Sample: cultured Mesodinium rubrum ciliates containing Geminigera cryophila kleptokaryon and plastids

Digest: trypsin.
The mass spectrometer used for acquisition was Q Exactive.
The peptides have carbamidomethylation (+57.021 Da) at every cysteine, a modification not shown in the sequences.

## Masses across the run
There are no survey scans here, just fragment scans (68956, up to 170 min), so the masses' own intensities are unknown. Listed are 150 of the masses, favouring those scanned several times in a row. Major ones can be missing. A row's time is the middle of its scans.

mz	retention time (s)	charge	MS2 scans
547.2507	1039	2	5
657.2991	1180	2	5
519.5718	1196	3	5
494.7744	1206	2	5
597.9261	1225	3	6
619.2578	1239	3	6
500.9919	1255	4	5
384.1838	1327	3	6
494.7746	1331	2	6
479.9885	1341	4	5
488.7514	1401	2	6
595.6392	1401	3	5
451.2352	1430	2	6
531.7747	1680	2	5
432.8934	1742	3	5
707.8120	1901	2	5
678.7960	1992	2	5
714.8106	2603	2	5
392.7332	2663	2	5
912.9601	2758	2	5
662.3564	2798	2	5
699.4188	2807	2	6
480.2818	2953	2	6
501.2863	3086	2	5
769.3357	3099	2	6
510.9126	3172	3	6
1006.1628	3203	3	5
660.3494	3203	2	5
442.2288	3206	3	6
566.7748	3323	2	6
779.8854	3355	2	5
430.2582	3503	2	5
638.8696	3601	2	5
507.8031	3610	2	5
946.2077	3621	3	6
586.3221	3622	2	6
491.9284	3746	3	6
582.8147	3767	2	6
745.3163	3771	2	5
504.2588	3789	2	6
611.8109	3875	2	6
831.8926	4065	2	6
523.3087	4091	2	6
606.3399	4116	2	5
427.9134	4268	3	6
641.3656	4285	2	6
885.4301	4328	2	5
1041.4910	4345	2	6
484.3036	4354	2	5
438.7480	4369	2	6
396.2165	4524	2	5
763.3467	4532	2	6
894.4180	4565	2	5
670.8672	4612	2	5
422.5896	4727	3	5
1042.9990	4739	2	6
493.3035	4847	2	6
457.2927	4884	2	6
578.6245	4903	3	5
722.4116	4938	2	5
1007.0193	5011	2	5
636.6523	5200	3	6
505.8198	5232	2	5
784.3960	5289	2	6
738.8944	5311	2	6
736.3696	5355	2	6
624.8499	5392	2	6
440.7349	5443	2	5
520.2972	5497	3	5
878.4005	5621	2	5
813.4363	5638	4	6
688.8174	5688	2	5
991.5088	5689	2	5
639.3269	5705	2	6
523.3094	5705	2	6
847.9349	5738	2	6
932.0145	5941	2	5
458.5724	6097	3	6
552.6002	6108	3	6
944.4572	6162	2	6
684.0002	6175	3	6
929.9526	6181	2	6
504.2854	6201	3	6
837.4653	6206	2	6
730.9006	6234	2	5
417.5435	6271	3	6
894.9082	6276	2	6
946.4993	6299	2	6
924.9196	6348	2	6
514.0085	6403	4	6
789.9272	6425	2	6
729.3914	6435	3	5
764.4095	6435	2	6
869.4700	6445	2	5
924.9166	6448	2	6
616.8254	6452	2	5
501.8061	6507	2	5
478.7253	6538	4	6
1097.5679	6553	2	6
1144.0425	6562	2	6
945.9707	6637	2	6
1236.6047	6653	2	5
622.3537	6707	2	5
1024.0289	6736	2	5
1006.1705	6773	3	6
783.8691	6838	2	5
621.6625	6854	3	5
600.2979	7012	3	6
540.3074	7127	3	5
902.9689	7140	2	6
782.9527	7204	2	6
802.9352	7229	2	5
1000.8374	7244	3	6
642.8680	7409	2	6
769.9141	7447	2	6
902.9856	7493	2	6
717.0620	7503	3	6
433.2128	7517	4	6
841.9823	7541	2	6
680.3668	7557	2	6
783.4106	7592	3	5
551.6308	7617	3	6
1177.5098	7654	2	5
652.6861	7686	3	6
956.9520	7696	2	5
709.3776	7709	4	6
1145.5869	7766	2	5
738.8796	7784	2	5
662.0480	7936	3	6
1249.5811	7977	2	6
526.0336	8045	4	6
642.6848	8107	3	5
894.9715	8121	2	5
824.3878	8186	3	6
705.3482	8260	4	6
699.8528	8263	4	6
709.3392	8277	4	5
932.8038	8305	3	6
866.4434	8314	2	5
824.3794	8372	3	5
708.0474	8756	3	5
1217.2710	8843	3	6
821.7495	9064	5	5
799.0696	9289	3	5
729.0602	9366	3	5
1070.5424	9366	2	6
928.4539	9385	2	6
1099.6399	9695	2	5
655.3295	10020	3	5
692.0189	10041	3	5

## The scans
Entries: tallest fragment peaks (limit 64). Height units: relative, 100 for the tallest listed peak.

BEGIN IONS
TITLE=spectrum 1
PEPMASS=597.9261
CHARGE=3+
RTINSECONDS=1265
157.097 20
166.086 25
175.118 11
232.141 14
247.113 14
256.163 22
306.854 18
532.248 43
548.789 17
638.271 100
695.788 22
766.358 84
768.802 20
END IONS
Candidate sequences:
- GVVM[Oxidation]NPCDHPHGGGEGR	90%
Fragment annotation: 175.12 -> y1+, 232.14 -> y2+, 532.25 -> y6+, 766.36 -> y8+, 638.27 -> y12++, 768.80 -> y14++, 157.10 -> b2+, 256.16 -> b3+, 247.11 -> int(VM[Oxidation])

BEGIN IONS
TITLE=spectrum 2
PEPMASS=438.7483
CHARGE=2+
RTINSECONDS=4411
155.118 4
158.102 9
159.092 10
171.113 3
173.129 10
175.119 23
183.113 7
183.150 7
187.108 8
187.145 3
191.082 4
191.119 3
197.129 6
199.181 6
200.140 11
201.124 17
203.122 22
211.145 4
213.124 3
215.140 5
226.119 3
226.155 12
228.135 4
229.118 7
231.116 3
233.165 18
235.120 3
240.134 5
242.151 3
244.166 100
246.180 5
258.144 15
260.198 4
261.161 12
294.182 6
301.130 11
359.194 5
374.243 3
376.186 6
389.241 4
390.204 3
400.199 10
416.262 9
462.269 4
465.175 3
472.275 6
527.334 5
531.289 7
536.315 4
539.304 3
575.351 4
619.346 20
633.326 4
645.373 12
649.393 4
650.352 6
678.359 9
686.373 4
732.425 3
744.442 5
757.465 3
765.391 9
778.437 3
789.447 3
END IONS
Candidate sequences:
- SGLFLDPK	99%
Fragment annotation: 244.17 -> y2+, 359.19 -> y3+, 472.28 -> y4+, 619.35 -> y5+, 732.43 -> y6+, 789.45 -> y7+, 258.14 -> b3+, 633.33 -> b6+, 226.16 -> y2-H2O+, 240.13 -> b3-H2O+, 374.24 -> int(LFL), 376.19 -> int(FLD)

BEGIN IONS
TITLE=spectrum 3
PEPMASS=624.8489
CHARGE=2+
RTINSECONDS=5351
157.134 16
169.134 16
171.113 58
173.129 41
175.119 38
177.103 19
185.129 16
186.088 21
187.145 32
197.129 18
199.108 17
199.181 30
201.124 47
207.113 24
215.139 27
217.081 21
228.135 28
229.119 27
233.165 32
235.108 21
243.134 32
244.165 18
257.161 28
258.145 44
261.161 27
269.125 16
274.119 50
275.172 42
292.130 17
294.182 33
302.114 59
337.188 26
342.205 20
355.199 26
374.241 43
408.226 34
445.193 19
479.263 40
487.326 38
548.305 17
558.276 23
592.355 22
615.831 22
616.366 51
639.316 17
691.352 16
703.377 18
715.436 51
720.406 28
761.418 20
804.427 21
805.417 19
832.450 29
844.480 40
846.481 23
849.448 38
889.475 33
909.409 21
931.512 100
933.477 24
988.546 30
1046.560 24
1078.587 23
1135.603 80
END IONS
Candidate sequences:
- IGFSEVELVQK	99%
Fragment annotation: 275.17 -> y2+, 374.24 -> y3+, 487.33 -> y4+, 616.37 -> y5+, 715.44 -> y6+, 844.48 -> y7+, 931.51 -> y8+, 1078.59 -> y9+, 1135.60 -> y10+, 171.11 -> b2+, 257.16 -> y2-H2O+, 258.15 -> y2-NH3+, 274.12 -> int(GFS-H2O), 292.13 -> int(GFS), 342.21 -> int(VEL), 445.19 -> int(SEVE)

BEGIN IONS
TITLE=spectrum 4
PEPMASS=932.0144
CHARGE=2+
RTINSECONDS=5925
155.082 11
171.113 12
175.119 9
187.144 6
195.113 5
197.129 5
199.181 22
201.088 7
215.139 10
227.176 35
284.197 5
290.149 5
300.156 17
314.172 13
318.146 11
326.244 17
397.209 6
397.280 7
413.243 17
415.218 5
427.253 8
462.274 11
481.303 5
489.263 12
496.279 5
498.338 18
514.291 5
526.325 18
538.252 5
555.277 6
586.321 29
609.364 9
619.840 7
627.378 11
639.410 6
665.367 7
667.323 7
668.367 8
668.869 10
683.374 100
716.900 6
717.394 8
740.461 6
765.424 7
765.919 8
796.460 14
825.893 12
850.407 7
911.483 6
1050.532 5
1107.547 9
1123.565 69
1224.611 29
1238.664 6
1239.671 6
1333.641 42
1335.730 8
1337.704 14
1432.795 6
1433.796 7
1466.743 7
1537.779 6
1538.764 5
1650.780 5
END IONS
Candidate sequences:
- LLVAETLVCVFEALTGK	75%
Fragment annotation: 765.42 -> y7+, 1123.57 -> y10+, 1337.70 -> y12+, 1466.74 -> y13+, 1537.78 -> y14+, 227.18 -> b2+, 326.24 -> b3+, 397.28 -> b4+, 526.33 -> b5+, 627.38 -> b6+, 740.46 -> b7+, 609.36 -> b6-H2O+, 199.18 -> a2+, 284.20 -> int(LVA), 300.16 -> int(VAE), 314.17 -> int(EAL), 413.24 -> int(LVAE), 415.22 -> int(AETL)

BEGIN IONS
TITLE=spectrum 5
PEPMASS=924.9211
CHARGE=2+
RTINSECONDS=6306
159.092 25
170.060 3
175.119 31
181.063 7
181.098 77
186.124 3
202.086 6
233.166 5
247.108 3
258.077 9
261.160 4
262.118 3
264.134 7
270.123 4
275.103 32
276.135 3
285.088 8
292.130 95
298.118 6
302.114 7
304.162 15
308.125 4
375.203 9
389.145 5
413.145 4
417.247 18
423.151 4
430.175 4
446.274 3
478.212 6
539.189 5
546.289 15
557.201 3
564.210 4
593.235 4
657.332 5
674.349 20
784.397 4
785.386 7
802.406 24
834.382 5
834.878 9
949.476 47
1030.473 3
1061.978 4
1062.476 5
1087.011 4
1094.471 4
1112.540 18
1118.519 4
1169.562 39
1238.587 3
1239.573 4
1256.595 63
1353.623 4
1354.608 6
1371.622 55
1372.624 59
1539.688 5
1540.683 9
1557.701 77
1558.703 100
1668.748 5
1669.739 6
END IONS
Candidate sequences:
- YQWDSGYFQQEIER	99%
Fragment annotation: 175.12 -> y1+, 304.16 -> y2+, 417.25 -> y3+, 546.29 -> y4+, 674.35 -> y5+, 802.41 -> y6+, 949.48 -> y7+, 1112.54 -> y8+, 1169.56 -> y9+, 1256.60 -> y10+, 1371.62 -> y11+, 1557.70 -> y12+, 292.13 -> b2+, 478.21 -> b3+, 593.24 -> b4+, 784.40 -> y6-H2O+, 785.39 -> y6-NH3+, 1238.59 -> y10-H2O+, 1239.57 -> y10-NH3+, 1539.69 -> y12-H2O+, 1540.68 -> y12-NH3+, 834.38 -> y13-H2O++, 275.10 -> b2-NH3+, 264.13 -> a2+, 276.14 -> int(FQ), 302.11 -> int(WD), 308.13 -> int(SGY), 389.15 -> int(WDS), 423.15 -> int(DSGY), 430.18 -> int(QWD), 159.09 -> Imm-W, 834.88 -> y13-H2O++ iso1, 1372.62 -> y11+ iso1, 1558.70 -> y12+ iso1

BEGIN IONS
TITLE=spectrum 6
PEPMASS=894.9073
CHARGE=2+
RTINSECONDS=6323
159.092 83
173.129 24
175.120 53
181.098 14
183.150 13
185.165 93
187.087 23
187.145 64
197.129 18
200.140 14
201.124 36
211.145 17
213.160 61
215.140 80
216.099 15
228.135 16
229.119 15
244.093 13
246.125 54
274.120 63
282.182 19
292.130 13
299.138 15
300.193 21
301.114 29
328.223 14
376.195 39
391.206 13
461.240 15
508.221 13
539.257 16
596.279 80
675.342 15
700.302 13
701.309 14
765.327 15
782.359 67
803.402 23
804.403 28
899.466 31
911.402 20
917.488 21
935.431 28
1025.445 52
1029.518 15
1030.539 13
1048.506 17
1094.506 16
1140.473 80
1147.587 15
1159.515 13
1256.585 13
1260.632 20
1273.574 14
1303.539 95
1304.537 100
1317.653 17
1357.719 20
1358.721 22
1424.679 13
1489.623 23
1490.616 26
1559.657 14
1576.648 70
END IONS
Candidate sequences:
- LVSWYDNEWGYSNR	99%
Fragment annotation: 175.12 -> y1+, 376.20 -> y3+, 539.26 -> y4+, 596.28 -> y5+, 782.36 -> y6+, 911.40 -> y7+, 1025.45 -> y8+, 1140.47 -> y9+, 1303.54 -> y10+, 1489.62 -> y11+, 1576.65 -> y12+, 213.16 -> b2+, 300.19 -> b3+, 765.33 -> y6-NH3+, 282.18 -> b3-H2O+, 185.17 -> a2+, 216.10 -> int(NE-CO), 244.09 -> int(NE), 246.13 -> int(SW-CO), 274.12 -> int(SW), 159.09 -> Imm-W, 1304.54 -> y10+ iso1, 1490.62 -> y11+ iso1

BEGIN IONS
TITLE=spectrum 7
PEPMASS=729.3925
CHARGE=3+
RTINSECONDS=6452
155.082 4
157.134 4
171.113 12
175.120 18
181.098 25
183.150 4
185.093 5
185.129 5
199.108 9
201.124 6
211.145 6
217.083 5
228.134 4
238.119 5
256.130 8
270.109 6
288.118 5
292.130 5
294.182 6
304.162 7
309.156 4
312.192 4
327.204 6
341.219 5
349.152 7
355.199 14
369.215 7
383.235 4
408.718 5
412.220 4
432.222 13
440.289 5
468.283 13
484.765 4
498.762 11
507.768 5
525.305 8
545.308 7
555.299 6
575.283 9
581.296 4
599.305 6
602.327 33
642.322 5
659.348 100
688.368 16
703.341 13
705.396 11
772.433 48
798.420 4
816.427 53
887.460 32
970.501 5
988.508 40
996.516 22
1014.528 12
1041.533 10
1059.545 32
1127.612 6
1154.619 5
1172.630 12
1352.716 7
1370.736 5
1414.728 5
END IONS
Candidate sequences:
- IPSAVGYQPTLATDLGGLQER	98%
Fragment annotation: 175.12 -> y1+, 304.16 -> y2+, 432.22 -> y3+, 545.31 -> y4+, 602.33 -> y5+, 659.35 -> y6+, 772.43 -> y7+, 887.46 -> y8+, 988.51 -> y9+, 1059.55 -> y10+, 1172.63 -> y11+, 1370.74 -> y13+, 211.15 -> b2+, 369.22 -> b4+, 468.28 -> b5+, 525.31 -> b6+, 688.37 -> b7+, 816.43 -> b8+, 1014.53 -> b10+, 1127.61 -> b11+, 1414.73 -> b14+, 642.32 -> y6-NH3+, 970.50 -> y9-H2O+, 1041.53 -> y10-H2O+, 1154.62 -> y11-H2O+, 1352.72 -> y13-H2O+, 798.42 -> b8-H2O+, 996.52 -> b10-H2O+, 183.15 -> a2+, 341.22 -> a4+, 440.29 -> a5+, 157.13 -> int(LA-CO), 171.11 -> int(AV), 181.10 -> int(PT-H2O), 185.09 -> int(PS), 185.13 -> int(LA), 199.11 -> int(PT), 217.08 -> int(TD), 228.13 -> int(AVG), 238.12 -> int(PSA-H2O), 256.13 -> int(PSA), 270.11 -> int(ATD-H2O), 288.12 -> int(ATD), 292.13 -> int(YQ), 294.18 -> int(PTL-H2O), 312.19 -> int(PTL), 349.15 -> int(GYQ), 355.20 -> int(PSAV), 412.22 -> int(PSAVG), 575.28 -> int(PSAVGY), 599.31 -> int(PTLATD)

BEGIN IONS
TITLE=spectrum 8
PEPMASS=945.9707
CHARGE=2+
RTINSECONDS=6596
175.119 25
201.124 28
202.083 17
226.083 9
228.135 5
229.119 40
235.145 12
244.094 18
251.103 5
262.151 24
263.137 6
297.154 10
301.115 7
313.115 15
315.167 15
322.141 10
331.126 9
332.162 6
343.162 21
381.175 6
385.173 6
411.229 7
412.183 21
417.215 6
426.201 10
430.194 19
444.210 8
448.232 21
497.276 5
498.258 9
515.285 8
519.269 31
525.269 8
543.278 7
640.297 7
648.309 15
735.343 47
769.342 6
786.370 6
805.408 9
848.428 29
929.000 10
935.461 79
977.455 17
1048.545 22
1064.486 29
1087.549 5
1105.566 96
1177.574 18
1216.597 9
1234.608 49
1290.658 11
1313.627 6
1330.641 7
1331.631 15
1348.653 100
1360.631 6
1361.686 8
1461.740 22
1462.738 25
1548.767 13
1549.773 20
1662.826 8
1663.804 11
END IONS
Candidate sequences:
- VENSLNEGLSLSEAWSR	99%
Fragment annotation: 175.12 -> y1+, 262.15 -> y2+, 448.23 -> y3+, 519.27 -> y4+, 648.31 -> y5+, 735.34 -> y6+, 848.43 -> y7+, 935.46 -> y8+, 1048.55 -> y9+, 1105.57 -> y10+, 1234.61 -> y11+, 1348.65 -> y12+, 1461.74 -> y13+, 1548.77 -> y14+, 1662.83 -> y15+, 229.12 -> b2+, 343.16 -> b3+, 430.19 -> b4+, 543.28 -> b5+, 786.37 -> b7+, 1087.55 -> y10-H2O+, 1216.60 -> y11-H2O+, 1330.64 -> y12-H2O+, 1331.63 -> y12-NH3+, 412.18 -> b4-H2O+, 525.27 -> b5-H2O+, 640.30 -> b6-NH3+, 769.34 -> b7-NH3+, 201.12 -> a2+, 315.17 -> a3+, 515.29 -> a5+, 202.08 -> int(NS), 226.08 -> int(EN-H2O), 228.14 -> int(LN), 244.09 -> int(EN), 301.12 -> int(NEG), 313.12 -> int(ENS-H2O), 331.13 -> int(ENS), 444.21 -> int(ENSL), 1462.74 -> y13+ iso1, 1549.77 -> y14+ iso1

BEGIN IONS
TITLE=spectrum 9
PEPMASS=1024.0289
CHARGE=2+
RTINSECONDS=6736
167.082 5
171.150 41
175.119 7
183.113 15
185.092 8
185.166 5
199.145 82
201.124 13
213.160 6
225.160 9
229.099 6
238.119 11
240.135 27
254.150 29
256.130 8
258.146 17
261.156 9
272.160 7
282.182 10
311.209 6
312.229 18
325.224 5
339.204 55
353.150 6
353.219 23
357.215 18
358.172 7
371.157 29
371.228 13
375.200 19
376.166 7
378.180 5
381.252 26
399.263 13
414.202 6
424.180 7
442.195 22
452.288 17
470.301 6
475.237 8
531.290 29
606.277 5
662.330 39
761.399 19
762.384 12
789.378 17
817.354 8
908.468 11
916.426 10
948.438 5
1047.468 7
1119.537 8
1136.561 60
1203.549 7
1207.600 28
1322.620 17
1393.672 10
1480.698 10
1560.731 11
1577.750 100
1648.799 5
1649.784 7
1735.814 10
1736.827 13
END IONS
Candidate sequences:
- VVISAPSADAPMFVMGVNNK	99%
Fragment annotation: 261.16 -> y2+, 375.20 -> y3+, 531.29 -> y5+, 662.33 -> y6+, 761.40 -> y7+, 908.47 -> y8+, 1136.56 -> y10+, 1207.60 -> y11+, 1322.62 -> y12+, 1393.67 -> y13+, 1480.70 -> y14+, 1577.75 -> y15+, 789.38 -> y15++, 1648.80 -> y16+, 1735.81 -> y17+, 199.15 -> b2+, 312.23 -> b3+, 399.26 -> b4+, 470.30 -> b5+, 358.17 -> y3-NH3+, 1119.54 -> y10-NH3+, 1560.73 -> y15-NH3+, 381.25 -> b4-H2O+, 452.29 -> b5-H2O+, 171.15 -> a2+, 167.08 -> int(PS-H2O), 183.11 -> int(IS-H2O), 185.09 -> int(PS), 185.17 -> int(VI-CO), 201.12 -> int(IS), 213.16 -> int(VI), 229.10 -> int(PM), 238.12 -> int(SAP-H2O), 254.15 -> int(ISA-H2O), 256.13 -> int(SAP), 272.16 -> int(ISA), 371.16 -> int(PSAD), 371.23 -> int(VISA), 442.20 -> int(PSADA), 475.24 -> int(PMFV), 606.28 -> int(PMFVM), 1736.83 -> y17+ iso1

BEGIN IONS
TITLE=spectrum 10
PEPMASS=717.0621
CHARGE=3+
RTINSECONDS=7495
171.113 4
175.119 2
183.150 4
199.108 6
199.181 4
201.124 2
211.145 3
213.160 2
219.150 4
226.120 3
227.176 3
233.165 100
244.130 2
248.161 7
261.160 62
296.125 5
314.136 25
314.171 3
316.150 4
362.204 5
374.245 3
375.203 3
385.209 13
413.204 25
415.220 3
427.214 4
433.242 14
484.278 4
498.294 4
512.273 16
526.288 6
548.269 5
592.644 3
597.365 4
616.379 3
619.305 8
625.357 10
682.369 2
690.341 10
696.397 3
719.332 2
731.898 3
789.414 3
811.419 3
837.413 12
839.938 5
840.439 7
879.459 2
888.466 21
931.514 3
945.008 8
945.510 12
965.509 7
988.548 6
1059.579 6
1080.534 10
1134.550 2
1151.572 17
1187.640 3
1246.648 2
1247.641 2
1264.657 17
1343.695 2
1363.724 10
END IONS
Candidate sequences:
- FILPTDVVLADKFAADANTK	99%
Fragment annotation: 248.16 -> y2+, 362.20 -> y3+, 433.24 -> y4+, 548.27 -> y5+, 619.31 -> y6+, 690.34 -> y7+, 837.41 -> y8+, 965.51 -> y9+, 1080.53 -> y10+, 1151.57 -> y11+, 1264.66 -> y12+, 1363.72 -> y13+, 682.37 -> y13++, 731.90 -> y14++, 789.41 -> y15++, 839.94 -> y16++, 888.47 -> y17++, 592.64 -> y17+++, 945.01 -> y18++, 261.16 -> b2+, 374.25 -> b3+, 1134.55 -> y11-NH3+, 1246.65 -> y12-H2O+, 1247.64 -> y12-NH3+, 879.46 -> y17-H2O++, 233.17 -> a2+, 171.11 -> int(PT-CO), 183.15 -> int(LP-CO), 199.11 -> int(PT), 199.18 -> int(IL-CO), 211.15 -> int(LP), 213.16 -> int(VL), 227.18 -> int(IL), 244.13 -> int(DK), 296.13 -> int(PTD-H2O), 314.14 -> int(PTD), 314.17 -> int(DVV), 316.15 -> int(TDV), 413.20 -> int(PTDV), 415.22 -> int(TDVV), 512.27 -> int(PTDVV), 625.36 -> int(PTDVVL), 840.44 -> y16++ iso1, 945.51 -> y18++ iso1

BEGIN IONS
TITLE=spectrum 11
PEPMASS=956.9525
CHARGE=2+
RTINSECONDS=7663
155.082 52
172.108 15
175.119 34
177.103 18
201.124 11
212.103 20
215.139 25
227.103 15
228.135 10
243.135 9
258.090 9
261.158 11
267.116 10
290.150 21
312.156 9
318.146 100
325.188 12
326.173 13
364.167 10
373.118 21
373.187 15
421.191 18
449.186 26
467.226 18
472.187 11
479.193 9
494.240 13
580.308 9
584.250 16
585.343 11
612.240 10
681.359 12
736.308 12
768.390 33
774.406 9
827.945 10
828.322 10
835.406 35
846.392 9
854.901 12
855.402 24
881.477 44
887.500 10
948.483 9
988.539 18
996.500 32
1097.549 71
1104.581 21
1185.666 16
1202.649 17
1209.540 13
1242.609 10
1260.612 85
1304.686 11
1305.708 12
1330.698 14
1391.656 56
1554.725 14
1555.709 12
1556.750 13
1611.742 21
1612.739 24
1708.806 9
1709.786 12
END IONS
Candidate sequences:
- GFPGYM[Oxidation]YTDLATIYER	99%
Fragment annotation: 175.12 -> y1+, 467.23 -> y3+, 580.31 -> y4+, 681.36 -> y5+, 1391.66 -> y11+, 1554.73 -> y12+, 1611.74 -> y13+, 1708.81 -> y14+, 854.90 -> y14++, 846.39 -> y14-NH3++, 177.10 -> a2+, 855.40 -> y14++ iso1, 1612.74 -> y13+ iso1

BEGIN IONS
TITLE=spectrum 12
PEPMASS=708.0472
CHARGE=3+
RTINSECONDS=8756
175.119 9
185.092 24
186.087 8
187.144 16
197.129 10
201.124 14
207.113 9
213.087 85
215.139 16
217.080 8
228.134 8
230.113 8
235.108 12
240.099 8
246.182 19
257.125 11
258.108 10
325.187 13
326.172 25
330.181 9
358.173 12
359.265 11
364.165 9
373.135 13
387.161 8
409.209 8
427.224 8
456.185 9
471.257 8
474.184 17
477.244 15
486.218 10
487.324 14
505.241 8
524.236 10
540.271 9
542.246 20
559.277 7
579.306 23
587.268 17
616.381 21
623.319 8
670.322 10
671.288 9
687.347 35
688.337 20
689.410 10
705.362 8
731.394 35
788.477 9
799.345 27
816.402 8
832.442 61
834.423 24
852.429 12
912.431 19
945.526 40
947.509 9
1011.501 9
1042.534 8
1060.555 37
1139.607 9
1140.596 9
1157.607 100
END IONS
Candidate sequences:
- LTQGAFSFLPDLTDEQIVK	99%
Fragment annotation: 246.18 -> y2+, 359.27 -> y3+, 487.32 -> y4+, 731.39 -> y6+, 832.44 -> y7+, 945.53 -> y8+, 1060.56 -> y9+, 1157.61 -> y10+, 579.31 -> y10++, 215.14 -> b2+, 471.26 -> b5+, 705.36 -> b7+, 852.43 -> b8+, 1042.53 -> y9-H2O+, 197.13 -> b2-H2O+, 325.19 -> b3-H2O+, 326.17 -> b3-NH3+, 687.35 -> b7-H2O+, 688.34 -> b7-NH3+, 834.42 -> b8-H2O+, 947.51 -> b9-H2O+, 187.14 -> a2+, 185.09 -> int(PD-CO), 186.09 -> int(QG), 207.11 -> int(FS-CO), 213.09 -> int(PD), 217.08 -> int(TD), 230.11 -> int(TQ), 235.11 -> int(FS), 240.10 -> int(EQ-H2O), 257.13 -> int(QGA), 258.11 -> int(EQ), 358.17 -> int(TQGA), 373.14 -> int(DEQ), 474.18 -> int(TDEQ), 486.22 -> int(DEQI), 542.25 -> int(PDLTD), 671.29 -> int(PDLTDE)

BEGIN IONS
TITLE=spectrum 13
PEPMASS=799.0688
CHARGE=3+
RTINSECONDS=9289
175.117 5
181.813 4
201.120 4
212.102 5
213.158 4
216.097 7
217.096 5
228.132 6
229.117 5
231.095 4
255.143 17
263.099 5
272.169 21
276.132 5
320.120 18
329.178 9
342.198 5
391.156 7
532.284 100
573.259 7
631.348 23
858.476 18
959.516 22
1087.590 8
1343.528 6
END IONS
Candidate sequences:
- FDGALNVDVTEFQTNLVPYPR	99%
Fragment annotation: 175.12 -> y1+, 272.17 -> y2+, 532.28 -> y4+, 631.35 -> y5+, 858.48 -> y7+, 959.52 -> y8+, 1087.59 -> y9+, 263.10 -> b2+, 320.12 -> b3+, 391.16 -> b4+, 255.14 -> y2-NH3+, 201.12 -> int(VT), 213.16 -> int(LV), 216.10 -> int(TN), 228.13 -> int(LN), 231.10 -> int(TE), 276.13 -> int(FQ), 329.18 -> int(TNL)

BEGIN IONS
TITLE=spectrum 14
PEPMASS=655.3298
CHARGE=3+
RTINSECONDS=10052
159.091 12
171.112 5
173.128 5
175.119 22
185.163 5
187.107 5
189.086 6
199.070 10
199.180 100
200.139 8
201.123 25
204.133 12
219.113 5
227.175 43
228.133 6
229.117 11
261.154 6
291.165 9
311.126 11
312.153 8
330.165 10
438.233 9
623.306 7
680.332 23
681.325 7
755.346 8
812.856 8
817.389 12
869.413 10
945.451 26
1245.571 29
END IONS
Candidate sequences:
- IIIDTYGGWGAHGGGAFSGK	99%
Fragment annotation: 204.13 -> y2+, 291.17 -> y3+, 438.23 -> y4+, 623.31 -> y7+, 680.33 -> y8+, 817.39 -> y9+, 945.45 -> y11+, 1245.57 -> y14+, 755.35 -> y16++, 812.86 -> y17++, 227.18 -> b2+, 187.11 -> y2-NH3+, 199.18 -> a2+, 201.12 -> int(ID-CO), 219.11 -> int(AF), 229.12 -> int(ID), 312.15 -> int(IDT-H2O), 330.17 -> int(IDT), 159.09 -> Imm-W

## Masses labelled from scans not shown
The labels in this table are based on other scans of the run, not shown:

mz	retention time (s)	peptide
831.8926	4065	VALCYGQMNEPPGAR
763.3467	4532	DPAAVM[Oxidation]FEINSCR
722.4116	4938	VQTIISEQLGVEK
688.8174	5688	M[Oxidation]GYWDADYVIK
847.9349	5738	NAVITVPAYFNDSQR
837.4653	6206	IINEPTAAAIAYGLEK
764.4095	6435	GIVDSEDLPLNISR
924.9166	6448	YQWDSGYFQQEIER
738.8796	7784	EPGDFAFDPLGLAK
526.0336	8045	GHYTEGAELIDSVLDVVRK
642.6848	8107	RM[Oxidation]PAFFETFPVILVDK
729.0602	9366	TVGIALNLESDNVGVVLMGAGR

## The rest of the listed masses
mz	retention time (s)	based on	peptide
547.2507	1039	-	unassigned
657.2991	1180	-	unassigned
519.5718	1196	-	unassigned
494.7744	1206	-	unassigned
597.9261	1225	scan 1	GVVM[Oxidation]NPCDHPHGGGEGR
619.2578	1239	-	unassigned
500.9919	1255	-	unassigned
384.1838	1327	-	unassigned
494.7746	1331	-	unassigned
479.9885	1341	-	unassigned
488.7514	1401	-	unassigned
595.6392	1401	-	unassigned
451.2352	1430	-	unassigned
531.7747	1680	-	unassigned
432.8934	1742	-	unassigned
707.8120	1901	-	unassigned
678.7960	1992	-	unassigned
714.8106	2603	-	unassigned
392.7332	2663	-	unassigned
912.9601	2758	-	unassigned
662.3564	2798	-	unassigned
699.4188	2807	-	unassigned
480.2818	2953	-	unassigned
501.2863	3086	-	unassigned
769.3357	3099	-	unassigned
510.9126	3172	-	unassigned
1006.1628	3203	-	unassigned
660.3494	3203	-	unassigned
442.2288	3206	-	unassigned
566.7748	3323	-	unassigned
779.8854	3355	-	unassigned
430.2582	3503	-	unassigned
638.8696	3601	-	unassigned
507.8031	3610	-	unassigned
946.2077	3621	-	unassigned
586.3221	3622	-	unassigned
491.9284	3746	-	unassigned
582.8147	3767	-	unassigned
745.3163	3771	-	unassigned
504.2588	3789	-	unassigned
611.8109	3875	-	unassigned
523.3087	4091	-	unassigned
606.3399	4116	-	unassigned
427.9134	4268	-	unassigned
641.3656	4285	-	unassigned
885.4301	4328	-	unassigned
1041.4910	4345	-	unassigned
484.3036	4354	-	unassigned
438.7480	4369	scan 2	SGLFLDPK
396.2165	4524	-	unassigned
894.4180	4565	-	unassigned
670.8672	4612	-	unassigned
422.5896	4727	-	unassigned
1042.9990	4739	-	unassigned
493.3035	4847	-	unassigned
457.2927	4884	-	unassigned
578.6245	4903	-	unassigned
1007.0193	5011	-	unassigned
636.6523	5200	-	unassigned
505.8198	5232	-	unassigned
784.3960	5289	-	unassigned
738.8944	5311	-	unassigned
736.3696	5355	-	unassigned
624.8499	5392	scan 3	IGFSEVELVQK
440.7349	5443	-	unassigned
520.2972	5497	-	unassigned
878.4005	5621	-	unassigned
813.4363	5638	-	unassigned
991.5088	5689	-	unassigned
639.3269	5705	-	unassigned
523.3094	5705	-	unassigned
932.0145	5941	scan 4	LLVAETLVCVFEALTGK (uncertain)
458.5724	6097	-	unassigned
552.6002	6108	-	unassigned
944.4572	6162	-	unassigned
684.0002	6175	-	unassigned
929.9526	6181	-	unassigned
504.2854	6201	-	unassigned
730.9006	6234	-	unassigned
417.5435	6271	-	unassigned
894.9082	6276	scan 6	LVSWYDNEWGYSNR
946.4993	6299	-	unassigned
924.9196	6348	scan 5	YQWDSGYFQQEIER
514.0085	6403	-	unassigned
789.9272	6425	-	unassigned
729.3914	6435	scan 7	IPSAVGYQPTLATDLGGLQER
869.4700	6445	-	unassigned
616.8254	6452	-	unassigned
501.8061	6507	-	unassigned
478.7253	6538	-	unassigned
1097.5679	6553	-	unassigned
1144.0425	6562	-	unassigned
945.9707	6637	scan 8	VENSLNEGLSLSEAWSR
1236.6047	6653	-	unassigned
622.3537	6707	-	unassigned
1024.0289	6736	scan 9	VVISAPSADAPMFVMGVNNK
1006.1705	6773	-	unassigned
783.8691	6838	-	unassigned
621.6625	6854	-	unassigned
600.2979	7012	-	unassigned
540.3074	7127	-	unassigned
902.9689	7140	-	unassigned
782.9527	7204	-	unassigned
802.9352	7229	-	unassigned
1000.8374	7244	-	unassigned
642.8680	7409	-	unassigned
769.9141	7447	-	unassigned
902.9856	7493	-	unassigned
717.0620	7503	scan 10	FILPTDVVLADKFAADANTK
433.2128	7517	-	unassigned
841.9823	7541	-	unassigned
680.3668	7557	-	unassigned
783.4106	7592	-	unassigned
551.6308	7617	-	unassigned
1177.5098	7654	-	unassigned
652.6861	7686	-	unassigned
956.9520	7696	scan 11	GFPGYM[Oxidation]YTDLATIYER
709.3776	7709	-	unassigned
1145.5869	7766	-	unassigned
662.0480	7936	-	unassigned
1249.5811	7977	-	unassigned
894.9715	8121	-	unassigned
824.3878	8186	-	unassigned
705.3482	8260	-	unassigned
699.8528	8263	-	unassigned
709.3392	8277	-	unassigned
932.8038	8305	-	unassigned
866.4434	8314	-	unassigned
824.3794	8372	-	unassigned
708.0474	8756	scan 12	LTQGAFSFLPDLTDEQIVK
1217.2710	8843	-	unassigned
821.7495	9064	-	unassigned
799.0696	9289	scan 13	FDGALNVDVTEFQTNLVPYPR
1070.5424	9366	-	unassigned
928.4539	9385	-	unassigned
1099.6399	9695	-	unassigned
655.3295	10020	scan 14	IIIDTYGGWGAHGGGAFSGK
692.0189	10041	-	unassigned